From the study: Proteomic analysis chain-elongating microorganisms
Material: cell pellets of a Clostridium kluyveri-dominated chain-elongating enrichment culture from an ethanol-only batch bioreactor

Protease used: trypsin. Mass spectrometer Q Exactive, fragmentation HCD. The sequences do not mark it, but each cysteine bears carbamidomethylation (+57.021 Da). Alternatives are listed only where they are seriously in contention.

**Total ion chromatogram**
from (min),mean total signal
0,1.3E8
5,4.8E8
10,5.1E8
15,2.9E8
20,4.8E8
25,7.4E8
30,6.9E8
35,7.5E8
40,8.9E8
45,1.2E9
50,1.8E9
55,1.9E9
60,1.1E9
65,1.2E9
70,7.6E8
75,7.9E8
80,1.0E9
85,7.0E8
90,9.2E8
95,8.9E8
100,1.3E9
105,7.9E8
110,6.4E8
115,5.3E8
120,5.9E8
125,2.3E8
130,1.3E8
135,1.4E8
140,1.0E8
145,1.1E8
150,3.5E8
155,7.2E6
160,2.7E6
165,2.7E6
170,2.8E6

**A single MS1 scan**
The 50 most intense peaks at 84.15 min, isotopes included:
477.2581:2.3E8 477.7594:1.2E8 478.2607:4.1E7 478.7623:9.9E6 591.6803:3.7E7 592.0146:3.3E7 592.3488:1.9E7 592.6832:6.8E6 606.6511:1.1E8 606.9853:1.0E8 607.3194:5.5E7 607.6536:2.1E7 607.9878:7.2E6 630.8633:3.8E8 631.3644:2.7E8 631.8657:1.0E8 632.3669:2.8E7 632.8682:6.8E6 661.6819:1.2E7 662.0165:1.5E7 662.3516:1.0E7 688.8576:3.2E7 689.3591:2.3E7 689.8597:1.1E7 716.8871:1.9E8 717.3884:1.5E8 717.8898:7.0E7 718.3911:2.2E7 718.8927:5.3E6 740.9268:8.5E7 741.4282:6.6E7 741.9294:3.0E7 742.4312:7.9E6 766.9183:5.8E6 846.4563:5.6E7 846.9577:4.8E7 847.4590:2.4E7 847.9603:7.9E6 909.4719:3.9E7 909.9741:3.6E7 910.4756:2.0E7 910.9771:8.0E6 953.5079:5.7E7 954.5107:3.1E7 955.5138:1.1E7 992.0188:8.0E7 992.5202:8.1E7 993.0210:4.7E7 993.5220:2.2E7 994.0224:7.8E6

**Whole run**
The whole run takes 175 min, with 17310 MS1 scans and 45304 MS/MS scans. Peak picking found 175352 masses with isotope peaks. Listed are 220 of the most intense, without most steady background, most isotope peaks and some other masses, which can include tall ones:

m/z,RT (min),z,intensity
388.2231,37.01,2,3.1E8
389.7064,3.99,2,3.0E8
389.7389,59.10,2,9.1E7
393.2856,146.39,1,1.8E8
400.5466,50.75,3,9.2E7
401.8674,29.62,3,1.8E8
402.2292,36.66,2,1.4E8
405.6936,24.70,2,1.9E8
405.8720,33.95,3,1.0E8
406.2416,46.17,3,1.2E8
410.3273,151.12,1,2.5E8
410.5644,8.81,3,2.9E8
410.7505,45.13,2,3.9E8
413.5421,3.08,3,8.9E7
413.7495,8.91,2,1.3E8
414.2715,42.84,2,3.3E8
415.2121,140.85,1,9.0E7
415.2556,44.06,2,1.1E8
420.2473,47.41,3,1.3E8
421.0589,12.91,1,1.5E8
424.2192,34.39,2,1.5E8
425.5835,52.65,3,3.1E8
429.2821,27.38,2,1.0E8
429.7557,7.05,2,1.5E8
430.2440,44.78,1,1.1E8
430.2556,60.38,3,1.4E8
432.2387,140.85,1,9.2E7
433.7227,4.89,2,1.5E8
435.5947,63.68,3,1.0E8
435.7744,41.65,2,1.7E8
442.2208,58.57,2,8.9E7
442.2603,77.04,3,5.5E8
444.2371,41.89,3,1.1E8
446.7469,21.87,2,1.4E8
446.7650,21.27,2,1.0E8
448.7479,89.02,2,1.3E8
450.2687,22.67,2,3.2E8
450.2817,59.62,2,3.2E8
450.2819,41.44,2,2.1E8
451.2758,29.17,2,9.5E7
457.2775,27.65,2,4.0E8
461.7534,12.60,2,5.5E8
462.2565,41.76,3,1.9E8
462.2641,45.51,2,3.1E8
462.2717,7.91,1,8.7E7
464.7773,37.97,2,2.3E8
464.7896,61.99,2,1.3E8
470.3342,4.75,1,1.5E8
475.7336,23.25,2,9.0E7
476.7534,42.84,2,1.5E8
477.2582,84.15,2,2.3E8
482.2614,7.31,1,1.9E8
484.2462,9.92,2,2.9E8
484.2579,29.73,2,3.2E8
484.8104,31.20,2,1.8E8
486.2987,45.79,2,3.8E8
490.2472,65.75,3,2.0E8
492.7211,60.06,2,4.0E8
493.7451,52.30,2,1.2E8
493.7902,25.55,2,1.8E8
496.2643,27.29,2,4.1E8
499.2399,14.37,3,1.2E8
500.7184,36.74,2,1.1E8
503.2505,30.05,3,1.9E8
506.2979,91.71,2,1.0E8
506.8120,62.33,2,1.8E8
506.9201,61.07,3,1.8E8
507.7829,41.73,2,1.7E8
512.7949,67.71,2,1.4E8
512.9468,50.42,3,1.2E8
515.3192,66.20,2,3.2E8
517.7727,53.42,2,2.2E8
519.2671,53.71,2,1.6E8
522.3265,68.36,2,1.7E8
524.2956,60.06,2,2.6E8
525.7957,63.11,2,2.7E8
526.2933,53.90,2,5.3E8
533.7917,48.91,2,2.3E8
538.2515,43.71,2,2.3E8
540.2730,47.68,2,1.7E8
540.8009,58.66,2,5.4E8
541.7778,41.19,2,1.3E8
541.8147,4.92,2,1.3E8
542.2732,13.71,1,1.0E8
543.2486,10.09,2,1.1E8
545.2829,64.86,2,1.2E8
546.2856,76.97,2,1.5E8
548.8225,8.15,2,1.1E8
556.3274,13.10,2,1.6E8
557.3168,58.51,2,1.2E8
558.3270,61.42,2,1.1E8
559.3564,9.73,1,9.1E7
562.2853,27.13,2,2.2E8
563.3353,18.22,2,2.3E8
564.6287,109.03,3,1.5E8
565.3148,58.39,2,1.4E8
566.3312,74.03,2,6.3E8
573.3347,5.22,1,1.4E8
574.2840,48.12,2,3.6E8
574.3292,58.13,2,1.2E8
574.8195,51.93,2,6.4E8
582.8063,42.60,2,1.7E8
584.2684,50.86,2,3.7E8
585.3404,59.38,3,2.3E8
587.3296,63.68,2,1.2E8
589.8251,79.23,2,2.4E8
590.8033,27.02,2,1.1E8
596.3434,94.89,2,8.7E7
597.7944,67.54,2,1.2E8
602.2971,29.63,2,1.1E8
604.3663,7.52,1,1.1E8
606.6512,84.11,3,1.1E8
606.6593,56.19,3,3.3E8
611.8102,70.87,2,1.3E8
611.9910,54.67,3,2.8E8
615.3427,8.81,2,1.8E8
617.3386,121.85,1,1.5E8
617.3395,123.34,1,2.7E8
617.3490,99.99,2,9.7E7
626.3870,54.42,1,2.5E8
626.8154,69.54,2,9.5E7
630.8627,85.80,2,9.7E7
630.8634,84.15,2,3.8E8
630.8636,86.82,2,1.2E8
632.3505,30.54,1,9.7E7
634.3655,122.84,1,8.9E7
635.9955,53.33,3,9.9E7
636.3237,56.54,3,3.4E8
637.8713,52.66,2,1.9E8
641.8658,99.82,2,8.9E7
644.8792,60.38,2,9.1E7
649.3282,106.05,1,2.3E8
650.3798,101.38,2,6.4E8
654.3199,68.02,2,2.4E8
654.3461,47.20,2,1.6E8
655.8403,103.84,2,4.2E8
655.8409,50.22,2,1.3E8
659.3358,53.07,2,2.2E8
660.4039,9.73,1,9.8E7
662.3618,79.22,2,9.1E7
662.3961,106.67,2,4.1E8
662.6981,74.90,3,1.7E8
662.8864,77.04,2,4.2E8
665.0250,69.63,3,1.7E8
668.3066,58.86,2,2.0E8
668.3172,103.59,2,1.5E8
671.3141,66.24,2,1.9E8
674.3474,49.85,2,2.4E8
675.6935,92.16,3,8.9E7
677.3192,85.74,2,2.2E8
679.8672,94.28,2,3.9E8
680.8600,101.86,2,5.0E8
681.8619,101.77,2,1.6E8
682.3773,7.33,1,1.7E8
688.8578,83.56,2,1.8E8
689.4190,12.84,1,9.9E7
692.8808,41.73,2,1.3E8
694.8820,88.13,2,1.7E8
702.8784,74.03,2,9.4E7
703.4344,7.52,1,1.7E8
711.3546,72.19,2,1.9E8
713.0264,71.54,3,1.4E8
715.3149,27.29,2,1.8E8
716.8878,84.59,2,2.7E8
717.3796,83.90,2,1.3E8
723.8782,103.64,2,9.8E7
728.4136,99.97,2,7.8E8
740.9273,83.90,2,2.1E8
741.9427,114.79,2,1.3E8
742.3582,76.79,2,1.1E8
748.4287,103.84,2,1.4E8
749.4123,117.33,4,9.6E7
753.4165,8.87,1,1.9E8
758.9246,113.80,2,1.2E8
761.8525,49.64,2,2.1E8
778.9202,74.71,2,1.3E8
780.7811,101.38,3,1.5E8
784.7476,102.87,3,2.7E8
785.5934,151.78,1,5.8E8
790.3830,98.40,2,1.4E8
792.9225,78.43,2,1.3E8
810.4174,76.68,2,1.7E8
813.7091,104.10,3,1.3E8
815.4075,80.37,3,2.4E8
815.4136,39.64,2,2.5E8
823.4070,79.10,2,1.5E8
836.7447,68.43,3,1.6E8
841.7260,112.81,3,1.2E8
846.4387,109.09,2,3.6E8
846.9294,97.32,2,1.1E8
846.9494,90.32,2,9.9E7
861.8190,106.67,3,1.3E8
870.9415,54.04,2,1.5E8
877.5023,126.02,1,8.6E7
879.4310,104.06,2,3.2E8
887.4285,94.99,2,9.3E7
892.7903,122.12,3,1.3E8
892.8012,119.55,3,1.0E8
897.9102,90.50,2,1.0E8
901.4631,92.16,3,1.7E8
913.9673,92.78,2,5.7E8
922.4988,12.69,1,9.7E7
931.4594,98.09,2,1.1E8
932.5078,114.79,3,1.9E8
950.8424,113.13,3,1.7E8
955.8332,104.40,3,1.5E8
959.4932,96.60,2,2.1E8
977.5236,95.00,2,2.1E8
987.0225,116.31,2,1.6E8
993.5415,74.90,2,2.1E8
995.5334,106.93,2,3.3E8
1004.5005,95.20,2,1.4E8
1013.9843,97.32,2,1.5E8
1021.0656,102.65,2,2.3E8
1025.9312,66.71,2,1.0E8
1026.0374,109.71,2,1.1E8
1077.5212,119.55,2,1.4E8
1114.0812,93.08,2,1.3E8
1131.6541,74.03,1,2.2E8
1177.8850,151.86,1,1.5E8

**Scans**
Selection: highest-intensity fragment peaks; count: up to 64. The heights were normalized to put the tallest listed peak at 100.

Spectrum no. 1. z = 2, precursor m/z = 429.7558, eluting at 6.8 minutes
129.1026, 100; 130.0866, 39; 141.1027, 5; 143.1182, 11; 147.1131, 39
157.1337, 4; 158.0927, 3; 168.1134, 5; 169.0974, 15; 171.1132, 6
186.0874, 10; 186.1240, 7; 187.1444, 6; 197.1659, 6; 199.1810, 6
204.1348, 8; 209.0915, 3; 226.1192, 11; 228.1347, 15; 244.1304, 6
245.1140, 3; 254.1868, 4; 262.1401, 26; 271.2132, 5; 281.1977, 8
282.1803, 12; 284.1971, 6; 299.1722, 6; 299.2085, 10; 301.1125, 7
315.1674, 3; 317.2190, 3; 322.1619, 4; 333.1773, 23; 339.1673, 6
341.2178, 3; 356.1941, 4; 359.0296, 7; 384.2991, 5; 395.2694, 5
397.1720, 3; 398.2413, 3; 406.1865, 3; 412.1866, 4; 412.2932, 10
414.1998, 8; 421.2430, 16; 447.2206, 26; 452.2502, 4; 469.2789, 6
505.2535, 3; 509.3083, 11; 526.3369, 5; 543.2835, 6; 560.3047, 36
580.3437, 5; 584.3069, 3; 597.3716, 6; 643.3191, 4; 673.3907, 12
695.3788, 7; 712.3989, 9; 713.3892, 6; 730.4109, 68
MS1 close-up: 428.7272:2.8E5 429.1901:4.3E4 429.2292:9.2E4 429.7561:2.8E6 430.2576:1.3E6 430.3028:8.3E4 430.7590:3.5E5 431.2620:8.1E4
Suggested sequence: KGILNADK
ID confidence: secure, 99%
Fragment ions:
129.1026: y1-H2O
130.0866: y1-NH3
143.1182: GI-CO internal
147.1131: y1
158.0927: NA-CO internal
168.1134: b2-H2O
169.0974: b2-NH3
171.1132: GI internal
186.0874: NA internal
186.1240: b2
228.1347: LN internal
244.1304: y2-H2O
245.1140: y2-NH3
262.1401: y2
271.2132: a3
281.1977: b3-H2O
282.1803: b3-NH3
284.1971: GIL internal
299.1722: LNA internal
299.2085: b3
301.1125: NAD internal
315.1674: y3-H2O
333.1773: y3
341.2178: ILN internal
384.2991: a4
395.2694: b4-NH3
398.2413: GILN internal
412.2932: b4
414.1998: LNAD internal
421.2430: precursor-NH3^2
447.2206: y4
509.3083: b5-NH3
526.3369: b5
543.2835: y5-NH3
560.3047: y5
580.3437: b6-NH3
597.3716: b6
673.3907: y6
695.3788: b7-NH3
712.3989: b7
713.3892: y7-NH3
730.4109: y7

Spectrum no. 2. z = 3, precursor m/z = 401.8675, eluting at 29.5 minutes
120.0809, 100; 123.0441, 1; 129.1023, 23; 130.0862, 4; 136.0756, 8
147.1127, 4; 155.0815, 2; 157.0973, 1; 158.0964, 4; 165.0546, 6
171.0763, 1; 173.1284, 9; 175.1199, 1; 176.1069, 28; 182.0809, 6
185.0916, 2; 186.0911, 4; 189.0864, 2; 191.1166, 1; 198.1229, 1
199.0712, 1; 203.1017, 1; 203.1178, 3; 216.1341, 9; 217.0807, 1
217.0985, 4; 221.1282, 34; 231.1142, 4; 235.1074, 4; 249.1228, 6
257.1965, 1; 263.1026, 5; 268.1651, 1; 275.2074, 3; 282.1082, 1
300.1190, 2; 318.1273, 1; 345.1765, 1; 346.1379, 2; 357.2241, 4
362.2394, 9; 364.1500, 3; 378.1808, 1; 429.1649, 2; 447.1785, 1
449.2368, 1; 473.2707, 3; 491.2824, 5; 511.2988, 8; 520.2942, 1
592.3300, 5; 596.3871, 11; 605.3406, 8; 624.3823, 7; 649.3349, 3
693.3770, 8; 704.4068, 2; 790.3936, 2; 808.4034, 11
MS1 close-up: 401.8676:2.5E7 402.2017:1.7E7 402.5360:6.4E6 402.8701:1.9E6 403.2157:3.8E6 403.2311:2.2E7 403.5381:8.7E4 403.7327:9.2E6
Suggested sequence: FTFDTTESKK
ID confidence: secure, 99%
Fragment ions:
120.0809: Imm-F
129.1023: y1-H2O
130.0862: y1-NH3
147.1127: y1
185.0916: TT-H2O internal
189.0864: DT-CO internal
198.1229: SK-H2O internal
199.0712: DT-H2O internal
203.1017: TT internal
216.1341: SK internal
217.0807: DT internal
221.1282: a2
231.1142: b2-H2O
235.1074: FD-CO internal
249.1228: b2
257.1965: y2-H2O
263.1026: FD internal
275.2074: y2
300.1190: DTT-H2O internal
318.1273: DTT internal
345.1765: ESK internal
346.1379: TFD-H2O internal
362.2394: y3
364.1500: TFD internal
378.1808: b3-H2O
473.2707: y4-H2O
491.2824: y4
592.3300: y5
693.3770: y6
790.3936: y7-H2O
808.4034: y7

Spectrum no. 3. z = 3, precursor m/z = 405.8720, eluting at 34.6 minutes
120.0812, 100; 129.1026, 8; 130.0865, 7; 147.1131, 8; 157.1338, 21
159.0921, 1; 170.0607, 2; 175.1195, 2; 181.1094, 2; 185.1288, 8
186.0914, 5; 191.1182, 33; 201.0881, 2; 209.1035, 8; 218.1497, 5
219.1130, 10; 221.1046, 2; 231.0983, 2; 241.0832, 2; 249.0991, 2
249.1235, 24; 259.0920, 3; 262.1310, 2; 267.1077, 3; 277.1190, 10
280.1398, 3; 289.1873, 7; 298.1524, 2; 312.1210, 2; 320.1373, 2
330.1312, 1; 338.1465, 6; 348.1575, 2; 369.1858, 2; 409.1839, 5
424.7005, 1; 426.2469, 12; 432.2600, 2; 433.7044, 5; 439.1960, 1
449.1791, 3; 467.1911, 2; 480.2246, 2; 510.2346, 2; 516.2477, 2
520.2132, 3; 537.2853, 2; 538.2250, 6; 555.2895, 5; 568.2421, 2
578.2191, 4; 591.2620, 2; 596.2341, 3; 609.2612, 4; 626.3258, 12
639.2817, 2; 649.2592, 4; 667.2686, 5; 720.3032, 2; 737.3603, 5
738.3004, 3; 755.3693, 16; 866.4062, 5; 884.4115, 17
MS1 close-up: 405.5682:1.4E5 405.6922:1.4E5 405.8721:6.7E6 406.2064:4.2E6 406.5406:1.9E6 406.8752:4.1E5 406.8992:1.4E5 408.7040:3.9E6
Suggested sequence: IAFEEAEHAAK
ID confidence: secure, 99%
Fragment ions:
120.0812: Imm-F
129.1026: y1-H2O
130.0865: y1-NH3
147.1131: y1
157.1338: a2
181.1094: HA-CO internal
185.1288: b2
191.1182: AF-CO internal
201.0881: EA internal
209.1035: HA internal
218.1497: y2
219.1130: AF internal
231.0983: EE-CO internal
241.0832: EE-H2O internal
249.0991: EH-H2O internal
249.1235: FE-CO internal
259.0920: EE internal
267.1077: EH internal
277.1190: FE internal
280.1398: HAA internal
289.1873: y3
312.1210: EEA-H2O internal
320.1373: AEH-H2O internal
330.1312: EEA internal
338.1465: AEH internal
348.1575: AFE internal
369.1858: y7-H2O^2
409.1839: AEHA internal
426.2469: y4
433.7044: y8-H2O^2
467.1911: EAEH internal
516.2477: y9^2
555.2895: y5
626.3258: y6
737.3603: y7-H2O
755.3693: y7
866.4062: y8-H2O
884.4115: y8

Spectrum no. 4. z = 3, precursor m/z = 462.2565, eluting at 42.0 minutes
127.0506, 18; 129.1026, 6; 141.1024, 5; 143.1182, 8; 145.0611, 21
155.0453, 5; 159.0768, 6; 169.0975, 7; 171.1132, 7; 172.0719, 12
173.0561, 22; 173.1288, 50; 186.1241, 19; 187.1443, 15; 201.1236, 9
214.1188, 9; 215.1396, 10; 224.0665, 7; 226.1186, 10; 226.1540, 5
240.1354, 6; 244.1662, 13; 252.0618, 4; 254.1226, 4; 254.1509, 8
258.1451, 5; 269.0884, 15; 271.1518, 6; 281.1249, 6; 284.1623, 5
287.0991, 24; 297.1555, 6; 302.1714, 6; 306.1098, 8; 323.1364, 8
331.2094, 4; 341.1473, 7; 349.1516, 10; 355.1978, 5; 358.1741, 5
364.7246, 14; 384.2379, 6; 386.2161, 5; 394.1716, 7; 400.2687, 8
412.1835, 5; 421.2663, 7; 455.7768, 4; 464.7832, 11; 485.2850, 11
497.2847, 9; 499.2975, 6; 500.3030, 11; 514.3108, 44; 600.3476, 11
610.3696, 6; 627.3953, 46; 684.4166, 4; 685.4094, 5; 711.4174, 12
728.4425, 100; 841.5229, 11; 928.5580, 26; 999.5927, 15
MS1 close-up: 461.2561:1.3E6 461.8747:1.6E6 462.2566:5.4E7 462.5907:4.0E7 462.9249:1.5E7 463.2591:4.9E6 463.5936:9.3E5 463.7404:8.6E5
Suggested sequence: DGNVASITLNRPK
ID confidence: secure, 99%
Fragment ions:
129.1026: y1-H2O
143.1182: VA-CO internal
145.0611: a2
155.0453: b2-H2O
159.0768: AS internal
171.1132: VA internal
172.0719: GN internal
173.0561: b2
173.1288: SI-CO internal
186.1241: NV-CO internal
187.1443: IT-CO internal
201.1236: SI internal
214.1188: NV internal
215.1396: IT internal
226.1540: y2-H2O
240.1354: VAS-H2O internal
244.1662: y2
258.1451: VAS internal
269.0884: b3-H2O
271.1518: NR internal
284.1623: SIT-H2O internal
287.0991: b3
302.1714: SIT internal
364.7246: y6^2
384.2379: LNR internal
400.2687: y3
421.2663: y7^2
455.7768: y8-H2O^2
464.7832: y8^2
485.2850: TLNR internal
497.2847: y4-NH3
500.3030: y9^2
514.3108: y4
610.3696: y5-NH3
627.3953: y5
711.4174: y6-NH3
728.4425: y6
841.5229: y7
928.5580: y8
999.5927: y9

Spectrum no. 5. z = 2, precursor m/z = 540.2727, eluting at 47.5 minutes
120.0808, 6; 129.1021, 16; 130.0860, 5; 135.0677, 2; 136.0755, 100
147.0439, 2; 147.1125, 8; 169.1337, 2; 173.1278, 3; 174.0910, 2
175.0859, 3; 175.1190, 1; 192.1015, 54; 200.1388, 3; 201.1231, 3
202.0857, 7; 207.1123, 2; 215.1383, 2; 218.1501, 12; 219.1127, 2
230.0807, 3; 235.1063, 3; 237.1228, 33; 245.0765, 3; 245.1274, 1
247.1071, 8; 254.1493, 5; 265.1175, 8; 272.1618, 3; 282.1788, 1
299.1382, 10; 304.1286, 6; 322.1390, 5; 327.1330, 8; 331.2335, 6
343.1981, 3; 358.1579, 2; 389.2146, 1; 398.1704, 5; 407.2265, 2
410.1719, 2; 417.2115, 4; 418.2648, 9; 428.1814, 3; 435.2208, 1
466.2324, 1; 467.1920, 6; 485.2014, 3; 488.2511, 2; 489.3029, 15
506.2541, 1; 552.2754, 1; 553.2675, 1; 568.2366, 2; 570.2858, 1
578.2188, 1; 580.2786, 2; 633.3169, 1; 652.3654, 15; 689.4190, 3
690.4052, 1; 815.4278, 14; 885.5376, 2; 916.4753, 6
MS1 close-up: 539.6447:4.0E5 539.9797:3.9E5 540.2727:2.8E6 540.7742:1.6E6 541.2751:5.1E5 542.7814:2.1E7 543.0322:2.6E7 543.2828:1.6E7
Suggested sequence: YTYYASIAK
ID confidence: secure, 99%
Fragment ions:
129.1021: y1-H2O
130.0860: y1-NH3
136.0755: Imm-Y
147.1125: y1
200.1388: y2-H2O
201.1231: y2-NH3
207.1123: YA-CO internal
218.1501: y2
235.1063: YA internal
237.1228: a2
247.1071: b2-H2O
254.1493: ASI-H2O internal
265.1175: b2
272.1618: ASI internal
299.1382: YY-CO internal
304.1286: YAS-H2O internal
322.1390: YAS internal
327.1330: YY internal
331.2335: y3
343.1981: ASIA internal
398.1704: YYA internal
410.1719: b3-H2O
418.2648: y4
428.1814: b3
435.2208: YASI internal
485.2014: YYAS internal
489.3029: y5
652.3654: y6
815.4278: y7
916.4753: y8

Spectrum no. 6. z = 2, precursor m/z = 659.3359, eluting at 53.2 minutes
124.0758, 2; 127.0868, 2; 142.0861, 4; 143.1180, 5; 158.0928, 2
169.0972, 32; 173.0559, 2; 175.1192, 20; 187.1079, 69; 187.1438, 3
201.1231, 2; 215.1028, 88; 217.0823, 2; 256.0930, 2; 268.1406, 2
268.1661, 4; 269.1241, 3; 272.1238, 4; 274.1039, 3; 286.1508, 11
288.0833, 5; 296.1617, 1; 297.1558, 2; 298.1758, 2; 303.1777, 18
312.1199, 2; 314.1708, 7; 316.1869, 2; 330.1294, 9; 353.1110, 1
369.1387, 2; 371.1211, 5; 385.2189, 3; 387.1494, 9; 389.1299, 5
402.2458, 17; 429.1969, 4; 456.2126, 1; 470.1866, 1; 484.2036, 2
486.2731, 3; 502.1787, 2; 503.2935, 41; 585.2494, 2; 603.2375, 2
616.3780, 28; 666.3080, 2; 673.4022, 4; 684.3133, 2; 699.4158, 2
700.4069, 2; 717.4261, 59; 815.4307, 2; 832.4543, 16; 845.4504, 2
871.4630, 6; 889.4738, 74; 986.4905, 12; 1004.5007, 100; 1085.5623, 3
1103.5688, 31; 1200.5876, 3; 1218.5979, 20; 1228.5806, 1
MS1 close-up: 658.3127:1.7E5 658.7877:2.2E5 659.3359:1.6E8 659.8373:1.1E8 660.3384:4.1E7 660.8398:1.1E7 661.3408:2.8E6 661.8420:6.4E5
Suggested sequence: VDVDGDTLTVQR
ID confidence: secure, 99%
Fragment ions:
158.0928: y1-NH3
173.0559: DG internal
175.1192: y1
187.1079: a2
201.1231: TV internal
215.1028: b2
217.0823: DT internal
256.0930: GDT-H2O internal
272.1238: VDG internal
274.1039: GDT internal
286.1508: y2-NH3
288.0833: DGD internal
296.1617: b3-H2O
298.1758: TLT-H2O internal
303.1777: y2
314.1708: b3
316.1869: TLT internal
330.1294: DVD internal
385.2189: y3-NH3
387.1494: DVDG internal
389.1299: DGDT internal
402.2458: y3
429.1969: b4
503.2935: y4
616.3780: y5
699.4158: y6-H2O
717.4261: y6
815.4307: y7-NH3
832.4543: y7
871.4630: y8-H2O
889.4738: y8
986.4905: y9-H2O
1004.5007: y9
1085.5623: y10-H2O
1103.5688: y10
1200.5876: y11-H2O
1218.5979: y11

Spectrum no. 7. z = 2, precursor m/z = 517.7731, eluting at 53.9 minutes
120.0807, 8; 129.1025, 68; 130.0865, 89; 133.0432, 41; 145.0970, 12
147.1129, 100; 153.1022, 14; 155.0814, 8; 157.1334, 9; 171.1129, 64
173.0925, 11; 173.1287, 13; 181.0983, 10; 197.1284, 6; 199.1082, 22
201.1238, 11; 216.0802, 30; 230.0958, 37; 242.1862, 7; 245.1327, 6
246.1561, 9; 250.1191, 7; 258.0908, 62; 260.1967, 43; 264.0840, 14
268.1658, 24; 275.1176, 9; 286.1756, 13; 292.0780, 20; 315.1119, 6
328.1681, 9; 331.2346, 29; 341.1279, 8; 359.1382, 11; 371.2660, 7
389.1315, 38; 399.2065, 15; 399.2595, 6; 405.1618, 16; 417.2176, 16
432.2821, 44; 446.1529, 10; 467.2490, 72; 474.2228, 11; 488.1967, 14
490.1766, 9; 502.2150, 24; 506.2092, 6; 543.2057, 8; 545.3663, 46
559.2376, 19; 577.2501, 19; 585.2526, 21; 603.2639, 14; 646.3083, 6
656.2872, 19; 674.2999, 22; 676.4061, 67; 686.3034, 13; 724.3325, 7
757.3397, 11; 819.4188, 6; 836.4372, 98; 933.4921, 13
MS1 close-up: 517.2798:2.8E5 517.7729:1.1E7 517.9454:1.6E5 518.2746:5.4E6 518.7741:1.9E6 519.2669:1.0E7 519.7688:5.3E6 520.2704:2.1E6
Suggested sequence: TPCMLTAIK
ID confidence: secure, 99%
Fragment ions:
129.1025: y1-H2O
130.0865: y1-NH3
133.0432: Imm-C(cam)
145.0970: TA-CO internal
147.1129: y1
155.0814: TA-H2O internal
171.1129: a2
173.0925: TA internal
181.0983: b2-H2O
199.1082: b2
230.0958: PC-CO internal
242.1862: y2-H2O
245.1327: ML internal
258.0908: PC internal
260.1967: y2
264.0840: CM-CO internal
268.1658: LTA-H2O internal
286.1756: LTA internal
292.0780: CM internal
331.2346: y3
341.1279: b3-H2O
359.1382: b3
389.1315: PCM internal
399.2595: LTAI internal
405.1618: CML internal
417.2176: MLTA internal
432.2821: y4
467.2490: y8^2
490.1766: b4
502.2150: PCML internal
506.2092: CMLT internal
545.3663: y5
585.2526: b5-H2O
603.2639: b5
674.2999: PCMLTA internal
676.4061: y6
686.3034: b6-H2O
757.3397: b7-H2O
819.4188: y7-NH3
836.4372: y7
933.4921: y8

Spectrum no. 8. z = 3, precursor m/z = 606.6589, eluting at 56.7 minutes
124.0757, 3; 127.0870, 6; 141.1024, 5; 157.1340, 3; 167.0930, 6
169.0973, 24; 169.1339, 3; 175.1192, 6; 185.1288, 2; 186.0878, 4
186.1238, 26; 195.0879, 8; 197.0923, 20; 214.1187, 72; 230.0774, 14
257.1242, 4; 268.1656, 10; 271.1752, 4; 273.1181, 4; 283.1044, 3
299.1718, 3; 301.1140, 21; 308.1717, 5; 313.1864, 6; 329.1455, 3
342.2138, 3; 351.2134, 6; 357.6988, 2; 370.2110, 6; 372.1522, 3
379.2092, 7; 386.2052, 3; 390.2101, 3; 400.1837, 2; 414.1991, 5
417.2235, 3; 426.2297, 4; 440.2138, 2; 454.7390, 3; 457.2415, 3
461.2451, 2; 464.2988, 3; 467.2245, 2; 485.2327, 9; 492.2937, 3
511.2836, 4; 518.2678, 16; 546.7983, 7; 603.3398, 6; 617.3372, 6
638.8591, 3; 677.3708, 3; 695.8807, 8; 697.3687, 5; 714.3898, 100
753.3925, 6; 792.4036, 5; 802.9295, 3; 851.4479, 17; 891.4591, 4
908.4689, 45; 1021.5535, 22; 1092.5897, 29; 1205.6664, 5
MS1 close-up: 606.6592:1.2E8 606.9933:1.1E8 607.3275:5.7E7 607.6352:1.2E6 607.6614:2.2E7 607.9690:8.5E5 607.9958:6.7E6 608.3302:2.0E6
Suggested sequence: VNVN(deam)GGAIALGHPVGASGAR
ID confidence: secure, 99%
Fragment ions:
157.1340: AI-CO internal
167.0930: GH-CO internal
175.1192: y1
185.1288: AI internal
186.0878: GGA internal
186.1238: a2
195.0879: GH internal
197.0923: b2-NH3
214.1187: b2
230.0774: N(deam)GG internal
273.1181: GASG internal
299.1718: GGAI internal
301.1140: N(deam)GGA internal
308.1717: LGH internal
313.1864: b3
329.1455: NVN(deam) internal
357.6988: y8^2
379.2092: ALGH internal
390.2101: y4
417.2235: y9-H2O^2
426.2297: y9^2
454.7390: y10^2
457.2415: a5
461.2451: y5
467.2245: b5-H2O
485.2327: b5
511.2836: y11^2
518.2678: y6
546.7983: y12^2
603.3398: y13^2
617.3372: y7
638.8591: y14^2
695.8807: y16^2
697.3687: y8-NH3
714.3898: y8
753.3925: y17^2
802.9295: y18^2
851.4479: y9
908.4689: y10
1021.5535: y11
1092.5897: y12
1205.6664: y13

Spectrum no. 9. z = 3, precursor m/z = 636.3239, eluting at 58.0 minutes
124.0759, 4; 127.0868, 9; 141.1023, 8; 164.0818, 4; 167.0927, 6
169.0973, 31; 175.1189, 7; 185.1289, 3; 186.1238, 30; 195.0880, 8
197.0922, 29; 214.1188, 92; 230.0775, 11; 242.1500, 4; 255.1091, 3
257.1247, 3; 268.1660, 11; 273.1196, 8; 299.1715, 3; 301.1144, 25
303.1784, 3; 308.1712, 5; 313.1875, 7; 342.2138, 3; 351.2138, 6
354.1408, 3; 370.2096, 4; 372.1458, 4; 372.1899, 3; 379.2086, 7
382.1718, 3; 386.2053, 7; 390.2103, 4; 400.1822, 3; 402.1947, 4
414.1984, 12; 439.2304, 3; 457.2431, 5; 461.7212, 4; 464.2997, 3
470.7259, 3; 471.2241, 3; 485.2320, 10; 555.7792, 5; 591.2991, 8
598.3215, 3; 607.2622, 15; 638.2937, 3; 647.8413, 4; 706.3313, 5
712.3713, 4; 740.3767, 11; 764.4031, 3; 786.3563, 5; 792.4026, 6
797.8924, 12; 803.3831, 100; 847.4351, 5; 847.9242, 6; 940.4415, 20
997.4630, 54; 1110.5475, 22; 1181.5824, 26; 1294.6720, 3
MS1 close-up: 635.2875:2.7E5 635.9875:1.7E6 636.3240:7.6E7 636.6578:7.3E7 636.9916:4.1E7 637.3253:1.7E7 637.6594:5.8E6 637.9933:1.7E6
Suggested sequence: VNVN(deam)GGAIALGHPVGCSGAR
ID confidence: secure, 99%
Fragment ions:
167.0927: GH-CO internal
175.1189: y1
185.1289: AI internal
186.1238: a2
195.0880: GH internal
197.0922: b2-NH3
214.1188: b2
230.0775: N(deam)GG internal
242.1500: GAI internal
299.1715: GGAI internal
301.1144: N(deam)GGA internal
303.1784: y3
308.1712: LGH internal
313.1875: b3
379.2086: ALGH internal
390.2103: y4
402.1947: y8^2
457.2431: a5
461.7212: y9-H2O^2
470.7259: y9^2
471.2241: y9^2 M+1
485.2320: b5
555.7792: y11^2
591.2991: y12^2
607.2622: y6
647.8413: y13^2
706.3313: y7
740.3767: y16^2
786.3563: y8-NH3
797.8924: y17^2
803.3831: y8
847.4351: y18^2
940.4415: y9
997.4630: y10
1110.5475: y11
1181.5824: y12
1294.6720: y13

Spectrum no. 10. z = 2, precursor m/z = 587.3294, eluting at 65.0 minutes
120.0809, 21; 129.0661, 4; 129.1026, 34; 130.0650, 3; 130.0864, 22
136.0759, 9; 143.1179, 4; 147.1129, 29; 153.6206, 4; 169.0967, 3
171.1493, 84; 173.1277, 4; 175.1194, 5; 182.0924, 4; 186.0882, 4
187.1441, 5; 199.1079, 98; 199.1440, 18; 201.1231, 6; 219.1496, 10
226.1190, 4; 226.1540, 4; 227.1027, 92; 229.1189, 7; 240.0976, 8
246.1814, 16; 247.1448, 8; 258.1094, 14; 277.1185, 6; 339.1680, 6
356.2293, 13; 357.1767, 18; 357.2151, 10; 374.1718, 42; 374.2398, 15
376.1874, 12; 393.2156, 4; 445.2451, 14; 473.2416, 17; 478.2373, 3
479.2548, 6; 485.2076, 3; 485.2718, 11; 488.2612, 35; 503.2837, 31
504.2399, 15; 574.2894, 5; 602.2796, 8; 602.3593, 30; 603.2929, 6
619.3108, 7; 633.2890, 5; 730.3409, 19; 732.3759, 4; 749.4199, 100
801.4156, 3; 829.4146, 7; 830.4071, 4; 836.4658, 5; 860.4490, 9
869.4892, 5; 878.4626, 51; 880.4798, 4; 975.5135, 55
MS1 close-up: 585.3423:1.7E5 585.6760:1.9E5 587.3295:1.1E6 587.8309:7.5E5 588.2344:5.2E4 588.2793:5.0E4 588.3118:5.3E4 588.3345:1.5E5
Suggested sequence: VVPEFVEQVK
ID confidence: secure, 99%
Fragment ions:
120.0809: Imm-F
129.1026: y1-H2O
130.0864: y1-NH3
147.1129: y1
171.1493: a2
199.1079: PE-CO internal
199.1440: b2
201.1231: VE-CO internal
219.1496: FV-CO internal
227.1027: PE internal
229.1189: VE internal
240.0976: EQ-H2O internal
246.1814: y2
247.1448: FV internal
258.1094: EQ internal
277.1185: EF internal
339.1680: VEQ-H2O internal
356.2293: y3-H2O
357.1767: VEQ internal
357.2151: y3-NH3
374.1718: PEF internal
374.2398: y3
376.1874: EFV internal
473.2416: VPEF internal
479.2548: y8-H2O^2
485.2718: y4-H2O
488.2612: y8^2
503.2837: y4
602.2796: PEFVE internal
730.3409: PEFVEQ internal
749.4199: y6
860.4490: y7-H2O
878.4626: y7
975.5135: y8

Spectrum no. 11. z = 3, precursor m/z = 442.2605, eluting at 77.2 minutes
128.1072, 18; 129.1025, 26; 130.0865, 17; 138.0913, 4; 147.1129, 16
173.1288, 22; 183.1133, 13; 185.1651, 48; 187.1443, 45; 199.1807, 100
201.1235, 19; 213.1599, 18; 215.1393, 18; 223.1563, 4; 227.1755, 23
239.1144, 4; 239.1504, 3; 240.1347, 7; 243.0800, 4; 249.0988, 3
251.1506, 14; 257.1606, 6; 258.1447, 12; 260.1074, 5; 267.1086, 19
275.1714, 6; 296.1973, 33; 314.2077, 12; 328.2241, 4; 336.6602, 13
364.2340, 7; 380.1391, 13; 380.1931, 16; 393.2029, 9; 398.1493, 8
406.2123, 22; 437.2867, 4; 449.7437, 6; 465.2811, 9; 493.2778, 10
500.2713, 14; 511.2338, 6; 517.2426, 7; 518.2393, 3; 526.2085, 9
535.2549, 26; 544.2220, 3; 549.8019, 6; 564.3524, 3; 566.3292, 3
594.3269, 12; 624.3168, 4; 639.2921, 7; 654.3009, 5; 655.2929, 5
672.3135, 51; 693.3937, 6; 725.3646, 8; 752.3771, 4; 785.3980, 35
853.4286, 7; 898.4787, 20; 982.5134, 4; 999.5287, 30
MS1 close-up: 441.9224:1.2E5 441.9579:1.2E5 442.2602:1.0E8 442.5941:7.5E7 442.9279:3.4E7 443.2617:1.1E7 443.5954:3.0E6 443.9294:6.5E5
Suggested sequence: ILVTLLHEMQK
ID confidence: secure, 99%
Fragment ions:
129.1025: y1-H2O
130.0865: y1-NH3
138.0913: y2^2
147.1129: y1
173.1288: VT-CO internal
183.1133: VT-H2O internal
185.1651: LV-CO internal
187.1443: TL-CO internal
199.1807: a2
201.1235: VT internal
213.1599: LV internal
215.1393: TL internal
223.1563: LH-CO internal
227.1755: b2
239.1144: HE-CO internal
249.0988: HE-H2O internal
251.1506: LH internal
257.1606: y2-H2O
258.1447: y2-NH3
260.1074: MQ internal
267.1086: HE internal
275.1714: y2
296.1973: LVT-H2O internal
314.2077: LVT internal
328.2241: TLL internal
336.6602: y5^2
364.2340: LLH internal
380.1391: HEM-H2O internal
380.1931: LHE internal
393.2029: y6^2
398.1493: HEM internal
406.2123: y3
449.7437: y7^2
465.2811: TLLH internal
493.2778: LLHE internal
500.2713: y8^2
511.2338: LHEM internal
517.2426: y4-H2O
526.2085: HEMQ internal
535.2549: y4
549.8019: y9^2
654.3009: y5-H2O
655.2929: y5-NH3
672.3135: y5
785.3980: y6
898.4787: y7
999.5287: y8

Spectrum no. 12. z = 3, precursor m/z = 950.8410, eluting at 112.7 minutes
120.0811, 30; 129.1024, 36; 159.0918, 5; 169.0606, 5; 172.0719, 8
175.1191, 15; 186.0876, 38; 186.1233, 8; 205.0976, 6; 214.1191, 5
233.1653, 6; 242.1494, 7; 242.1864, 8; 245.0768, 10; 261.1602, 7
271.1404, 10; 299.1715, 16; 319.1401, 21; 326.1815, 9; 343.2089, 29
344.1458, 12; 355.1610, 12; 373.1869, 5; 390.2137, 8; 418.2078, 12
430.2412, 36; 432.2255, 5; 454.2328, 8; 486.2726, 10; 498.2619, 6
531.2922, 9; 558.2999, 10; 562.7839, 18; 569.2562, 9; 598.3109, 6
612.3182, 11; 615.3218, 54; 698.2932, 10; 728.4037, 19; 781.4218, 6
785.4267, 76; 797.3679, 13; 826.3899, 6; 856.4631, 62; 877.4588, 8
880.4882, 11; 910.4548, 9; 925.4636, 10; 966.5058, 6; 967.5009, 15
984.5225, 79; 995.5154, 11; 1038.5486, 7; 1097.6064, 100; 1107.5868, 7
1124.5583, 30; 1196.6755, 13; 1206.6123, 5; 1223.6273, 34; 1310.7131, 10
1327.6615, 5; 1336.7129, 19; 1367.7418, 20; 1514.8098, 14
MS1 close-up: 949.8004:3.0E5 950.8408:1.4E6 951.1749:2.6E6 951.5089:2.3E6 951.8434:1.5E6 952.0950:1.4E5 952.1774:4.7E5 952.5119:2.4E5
Suggested sequence: ANVKPEQIDEVIFGNVIQAGLGQSPAR
ID confidence: secure, 99%
Fragment ions:
120.0811: Imm-F
169.0606: b2-NH3
172.0719: GN internal
175.1191: y1
186.0876: b2
186.1233: NV-CO internal
205.0976: FG internal
214.1191: NV internal
233.1653: IF-CO internal
242.1494: QI internal
245.0768: DE internal
261.1602: IF internal
271.1404: y5-NH3^2
299.1715: LGQ internal
319.1401: FGN internal
326.1815: y3-NH3
343.2089: y3
344.1458: DEV internal
355.1610: PEQ internal
418.2078: FGNV internal
430.2412: y4
432.2255: IFGN internal
498.2619: b9^2
558.2999: y5
562.7839: b10^2
612.3182: b11^2
615.3218: y6
728.4037: y7
785.4267: y8
856.4631: y9
877.4588: b16^2
880.4882: b8
966.5058: y10-H2O
967.5009: y10-NH3
984.5225: y10
995.5154: b9
1097.6064: y11
1124.5583: b10
1196.6755: y12
1223.6273: b11
1310.7131: y13
1336.7129: b12
1367.7418: y14
1514.8098: y15

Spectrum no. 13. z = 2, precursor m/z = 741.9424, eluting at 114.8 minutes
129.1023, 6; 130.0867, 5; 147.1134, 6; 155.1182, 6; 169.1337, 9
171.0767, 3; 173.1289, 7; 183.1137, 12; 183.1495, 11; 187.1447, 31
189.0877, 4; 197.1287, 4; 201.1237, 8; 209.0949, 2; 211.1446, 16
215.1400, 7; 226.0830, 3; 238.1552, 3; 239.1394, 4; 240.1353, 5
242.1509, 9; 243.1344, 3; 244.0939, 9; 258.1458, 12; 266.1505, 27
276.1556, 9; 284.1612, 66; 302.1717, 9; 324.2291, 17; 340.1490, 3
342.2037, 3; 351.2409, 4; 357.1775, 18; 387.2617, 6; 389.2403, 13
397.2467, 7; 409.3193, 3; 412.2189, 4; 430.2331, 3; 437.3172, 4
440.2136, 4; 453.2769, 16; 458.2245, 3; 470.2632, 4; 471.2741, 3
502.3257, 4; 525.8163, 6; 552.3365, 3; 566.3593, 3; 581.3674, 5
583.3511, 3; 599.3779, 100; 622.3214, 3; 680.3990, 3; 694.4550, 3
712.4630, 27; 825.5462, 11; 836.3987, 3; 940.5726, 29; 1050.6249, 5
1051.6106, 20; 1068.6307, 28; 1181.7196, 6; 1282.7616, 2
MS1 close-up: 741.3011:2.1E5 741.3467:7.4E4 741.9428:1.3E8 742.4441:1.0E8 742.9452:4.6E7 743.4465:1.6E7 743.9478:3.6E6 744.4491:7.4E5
Suggested sequence: ISTIQDILPLLEK
ID confidence: secure, 99%
Fragment ions:
129.1023: y1-H2O
130.0867: y1-NH3
147.1134: y1
171.0767: ST-H2O internal
173.1289: a2
183.1137: b2-H2O
183.1495: LP-CO internal
187.1447: TI-CO internal
189.0877: ST internal
197.1287: TI-H2O internal
201.1237: b2
211.1446: LP internal
215.1400: TI internal
242.1509: IQ internal
243.1344: LE internal
244.0939: QD internal
258.1458: y2-H2O
276.1556: y2
284.1612: b3-H2O
302.1717: b3
324.2291: ILP internal
342.2037: DIL internal
357.1775: IQD internal
389.2403: y3
397.2467: b4-H2O
430.2331: STIQ internal
458.2245: TIQD internal
470.2632: IQDI internal
502.3257: y4
525.8163: y9-H2O^2
581.3674: y5-H2O
599.3779: y5
694.4550: y6-H2O
712.4630: y6
825.5462: y7
940.5726: y8
1050.6249: y9-H2O
1051.6106: y9-NH3
1068.6307: y9
1181.7196: y10
1282.7616: y11

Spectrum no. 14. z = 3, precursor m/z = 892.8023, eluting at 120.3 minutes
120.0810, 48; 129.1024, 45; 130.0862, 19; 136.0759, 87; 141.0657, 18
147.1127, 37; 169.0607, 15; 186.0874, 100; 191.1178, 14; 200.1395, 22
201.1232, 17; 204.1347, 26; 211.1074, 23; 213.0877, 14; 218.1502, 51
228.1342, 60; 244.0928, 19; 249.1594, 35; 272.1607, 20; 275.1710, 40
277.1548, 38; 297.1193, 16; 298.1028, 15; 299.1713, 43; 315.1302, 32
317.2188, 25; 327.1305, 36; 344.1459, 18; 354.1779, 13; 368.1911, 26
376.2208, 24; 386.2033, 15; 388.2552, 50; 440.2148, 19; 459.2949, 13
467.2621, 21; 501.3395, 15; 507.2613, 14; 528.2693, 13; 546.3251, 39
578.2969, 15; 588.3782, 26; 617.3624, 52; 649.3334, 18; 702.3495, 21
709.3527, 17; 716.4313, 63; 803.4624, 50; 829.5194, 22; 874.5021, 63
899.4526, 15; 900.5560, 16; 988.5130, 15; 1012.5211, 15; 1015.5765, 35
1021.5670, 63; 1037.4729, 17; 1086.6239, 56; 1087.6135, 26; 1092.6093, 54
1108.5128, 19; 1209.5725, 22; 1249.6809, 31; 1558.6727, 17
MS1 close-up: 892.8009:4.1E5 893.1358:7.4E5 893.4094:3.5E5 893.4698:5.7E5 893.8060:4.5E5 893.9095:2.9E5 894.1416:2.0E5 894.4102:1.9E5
Suggested sequence: LYVANASPATPDNLYADALVASALAGK
ID confidence: secure, 99%
Fragment ions:
129.1024: y1-H2O
130.0862: y1-NH3
136.0759: Imm-Y
147.1127: y1
204.1347: y2
249.1594: a2
272.1607: SAL internal
275.1710: y3
277.1548: b2
327.1305: PDN internal
376.2208: b3
388.2552: y4
440.2148: PDNL internal
459.2949: y5
546.3251: y6
617.3624: y7
702.3495: b7-NH3
716.4313: y8
829.5194: y9
900.5560: y10
988.5130: b10
1015.5765: y11
1086.6239: y12
1249.6809: y13

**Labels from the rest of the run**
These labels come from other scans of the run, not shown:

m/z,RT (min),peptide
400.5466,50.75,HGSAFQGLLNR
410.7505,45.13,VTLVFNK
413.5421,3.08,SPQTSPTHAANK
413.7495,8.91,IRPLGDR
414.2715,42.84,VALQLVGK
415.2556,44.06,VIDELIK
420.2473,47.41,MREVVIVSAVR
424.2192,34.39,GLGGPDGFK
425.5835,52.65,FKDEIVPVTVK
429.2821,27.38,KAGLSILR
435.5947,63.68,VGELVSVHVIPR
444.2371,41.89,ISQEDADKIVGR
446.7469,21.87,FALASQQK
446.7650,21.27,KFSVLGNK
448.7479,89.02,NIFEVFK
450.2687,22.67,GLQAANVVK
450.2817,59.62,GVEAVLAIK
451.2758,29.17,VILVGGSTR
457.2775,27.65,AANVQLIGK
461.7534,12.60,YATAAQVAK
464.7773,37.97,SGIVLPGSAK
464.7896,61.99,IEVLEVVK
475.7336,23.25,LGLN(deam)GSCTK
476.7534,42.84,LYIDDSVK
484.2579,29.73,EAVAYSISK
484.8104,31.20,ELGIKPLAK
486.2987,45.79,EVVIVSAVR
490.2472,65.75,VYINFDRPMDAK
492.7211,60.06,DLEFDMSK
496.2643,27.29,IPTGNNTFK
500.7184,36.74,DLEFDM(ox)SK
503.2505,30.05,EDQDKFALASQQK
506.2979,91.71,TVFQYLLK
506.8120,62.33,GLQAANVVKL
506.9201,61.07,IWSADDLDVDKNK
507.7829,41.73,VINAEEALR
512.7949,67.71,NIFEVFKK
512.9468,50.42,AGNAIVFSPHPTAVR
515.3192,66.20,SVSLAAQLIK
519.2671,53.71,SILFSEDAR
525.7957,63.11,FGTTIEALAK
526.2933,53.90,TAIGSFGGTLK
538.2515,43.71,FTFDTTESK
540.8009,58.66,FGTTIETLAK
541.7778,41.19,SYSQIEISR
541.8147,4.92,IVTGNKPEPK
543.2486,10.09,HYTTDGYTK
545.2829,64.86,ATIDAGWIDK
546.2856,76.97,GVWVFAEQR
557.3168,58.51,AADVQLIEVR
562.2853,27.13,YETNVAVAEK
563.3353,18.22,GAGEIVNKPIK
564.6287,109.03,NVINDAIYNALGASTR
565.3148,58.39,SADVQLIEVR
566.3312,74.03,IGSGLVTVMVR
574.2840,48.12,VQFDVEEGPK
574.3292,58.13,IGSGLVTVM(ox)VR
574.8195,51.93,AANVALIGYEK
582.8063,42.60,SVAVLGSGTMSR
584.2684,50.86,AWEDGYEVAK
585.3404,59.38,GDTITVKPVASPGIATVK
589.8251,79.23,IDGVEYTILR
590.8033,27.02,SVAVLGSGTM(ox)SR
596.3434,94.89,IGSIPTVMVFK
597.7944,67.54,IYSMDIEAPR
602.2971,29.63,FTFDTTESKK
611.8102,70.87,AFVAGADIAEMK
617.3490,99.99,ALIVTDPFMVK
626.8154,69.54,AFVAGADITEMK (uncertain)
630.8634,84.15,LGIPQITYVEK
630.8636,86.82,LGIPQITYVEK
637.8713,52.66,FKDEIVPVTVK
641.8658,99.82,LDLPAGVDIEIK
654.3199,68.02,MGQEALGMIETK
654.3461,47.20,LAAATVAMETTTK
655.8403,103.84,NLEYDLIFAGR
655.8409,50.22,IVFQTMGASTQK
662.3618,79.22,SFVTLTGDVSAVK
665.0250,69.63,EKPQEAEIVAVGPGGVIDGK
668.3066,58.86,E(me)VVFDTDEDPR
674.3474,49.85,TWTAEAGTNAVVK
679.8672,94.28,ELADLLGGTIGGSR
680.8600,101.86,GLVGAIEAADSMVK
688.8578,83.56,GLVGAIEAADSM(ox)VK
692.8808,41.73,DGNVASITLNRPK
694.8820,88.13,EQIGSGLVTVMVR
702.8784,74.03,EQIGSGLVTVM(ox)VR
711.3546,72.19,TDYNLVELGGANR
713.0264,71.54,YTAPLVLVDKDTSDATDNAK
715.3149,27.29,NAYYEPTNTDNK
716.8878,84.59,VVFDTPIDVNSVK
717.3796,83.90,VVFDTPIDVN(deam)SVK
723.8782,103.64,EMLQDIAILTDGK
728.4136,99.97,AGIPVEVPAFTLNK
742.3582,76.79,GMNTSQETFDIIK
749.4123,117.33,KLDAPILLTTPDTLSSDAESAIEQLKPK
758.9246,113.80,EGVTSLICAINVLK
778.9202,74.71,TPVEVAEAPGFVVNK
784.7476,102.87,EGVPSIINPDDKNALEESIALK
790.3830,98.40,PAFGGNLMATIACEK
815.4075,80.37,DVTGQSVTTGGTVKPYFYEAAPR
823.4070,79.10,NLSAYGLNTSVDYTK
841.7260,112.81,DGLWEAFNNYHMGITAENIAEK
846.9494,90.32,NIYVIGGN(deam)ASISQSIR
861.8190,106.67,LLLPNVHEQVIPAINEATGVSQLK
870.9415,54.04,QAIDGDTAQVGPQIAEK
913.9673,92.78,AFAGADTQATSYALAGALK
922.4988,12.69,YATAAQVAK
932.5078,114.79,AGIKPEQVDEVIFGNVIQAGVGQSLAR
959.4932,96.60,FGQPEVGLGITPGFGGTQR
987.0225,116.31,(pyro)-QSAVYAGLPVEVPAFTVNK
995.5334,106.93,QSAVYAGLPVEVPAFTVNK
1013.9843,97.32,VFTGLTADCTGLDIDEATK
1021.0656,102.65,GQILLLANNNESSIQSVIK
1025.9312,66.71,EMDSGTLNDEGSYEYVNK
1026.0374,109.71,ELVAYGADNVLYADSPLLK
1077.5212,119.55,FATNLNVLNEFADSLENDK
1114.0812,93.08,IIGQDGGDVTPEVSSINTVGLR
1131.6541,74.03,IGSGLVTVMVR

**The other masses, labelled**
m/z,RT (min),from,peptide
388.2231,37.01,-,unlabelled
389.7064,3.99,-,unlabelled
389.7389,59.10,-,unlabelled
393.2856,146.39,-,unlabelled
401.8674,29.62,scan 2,FTFDTTESKK
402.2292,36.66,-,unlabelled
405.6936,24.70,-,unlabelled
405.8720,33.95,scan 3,IAFEEAEHAAK
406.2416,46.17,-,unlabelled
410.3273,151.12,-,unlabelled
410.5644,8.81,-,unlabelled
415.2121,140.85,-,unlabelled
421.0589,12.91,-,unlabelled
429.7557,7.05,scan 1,KGILNADK
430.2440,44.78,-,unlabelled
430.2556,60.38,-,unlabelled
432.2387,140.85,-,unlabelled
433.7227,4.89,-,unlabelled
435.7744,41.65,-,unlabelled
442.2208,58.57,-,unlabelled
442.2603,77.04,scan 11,ILVTLLHEMQK
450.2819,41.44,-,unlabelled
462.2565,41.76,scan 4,DGNVASITLNRPK
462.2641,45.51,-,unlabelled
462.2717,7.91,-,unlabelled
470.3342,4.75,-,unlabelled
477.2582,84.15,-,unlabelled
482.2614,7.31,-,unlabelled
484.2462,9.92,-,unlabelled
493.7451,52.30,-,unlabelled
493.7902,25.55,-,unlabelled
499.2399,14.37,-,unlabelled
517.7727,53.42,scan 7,TPCMLTAIK
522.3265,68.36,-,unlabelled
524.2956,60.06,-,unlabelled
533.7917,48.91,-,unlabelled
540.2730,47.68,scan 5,YTYYASIAK
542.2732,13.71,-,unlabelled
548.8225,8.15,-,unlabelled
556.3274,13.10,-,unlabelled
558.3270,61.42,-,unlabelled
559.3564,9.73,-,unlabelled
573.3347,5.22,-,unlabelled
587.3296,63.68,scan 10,VVPEFVEQVK
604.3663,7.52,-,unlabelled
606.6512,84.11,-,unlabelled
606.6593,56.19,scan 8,VNVN(deam)GGAIALGHPVGASGAR
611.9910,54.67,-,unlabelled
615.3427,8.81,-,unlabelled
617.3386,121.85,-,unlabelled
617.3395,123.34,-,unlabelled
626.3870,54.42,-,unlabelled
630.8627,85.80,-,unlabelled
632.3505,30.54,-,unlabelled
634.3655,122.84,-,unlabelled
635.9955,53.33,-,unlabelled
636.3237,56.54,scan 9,VNVN(deam)GGAIALGHPVGCSGAR
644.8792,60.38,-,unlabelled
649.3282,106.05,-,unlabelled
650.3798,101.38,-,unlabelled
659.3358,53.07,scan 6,VDVDGDTLTVQR
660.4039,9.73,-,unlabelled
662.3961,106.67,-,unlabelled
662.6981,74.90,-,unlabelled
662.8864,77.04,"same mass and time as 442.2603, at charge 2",ILVTLLHEMQK
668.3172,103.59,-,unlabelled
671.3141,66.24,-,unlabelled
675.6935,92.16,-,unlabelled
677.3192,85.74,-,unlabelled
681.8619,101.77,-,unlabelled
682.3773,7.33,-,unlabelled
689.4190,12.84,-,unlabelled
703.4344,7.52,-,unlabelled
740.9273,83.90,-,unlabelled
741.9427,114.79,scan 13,ISTIQDILPLLEK
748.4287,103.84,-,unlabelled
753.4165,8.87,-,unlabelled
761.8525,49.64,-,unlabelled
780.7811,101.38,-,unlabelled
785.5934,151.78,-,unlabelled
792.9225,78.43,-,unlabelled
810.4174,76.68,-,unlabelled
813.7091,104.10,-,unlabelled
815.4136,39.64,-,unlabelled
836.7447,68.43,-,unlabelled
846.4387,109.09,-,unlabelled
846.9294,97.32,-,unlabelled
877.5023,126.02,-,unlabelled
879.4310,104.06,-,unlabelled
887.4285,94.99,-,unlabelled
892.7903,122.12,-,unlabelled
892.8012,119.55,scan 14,LYVANASPATPDNLYADALVASALAGK
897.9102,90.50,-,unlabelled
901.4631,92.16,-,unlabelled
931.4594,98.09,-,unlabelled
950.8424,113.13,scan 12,ANVKPEQIDEVIFGNVIQAGLGQSPAR
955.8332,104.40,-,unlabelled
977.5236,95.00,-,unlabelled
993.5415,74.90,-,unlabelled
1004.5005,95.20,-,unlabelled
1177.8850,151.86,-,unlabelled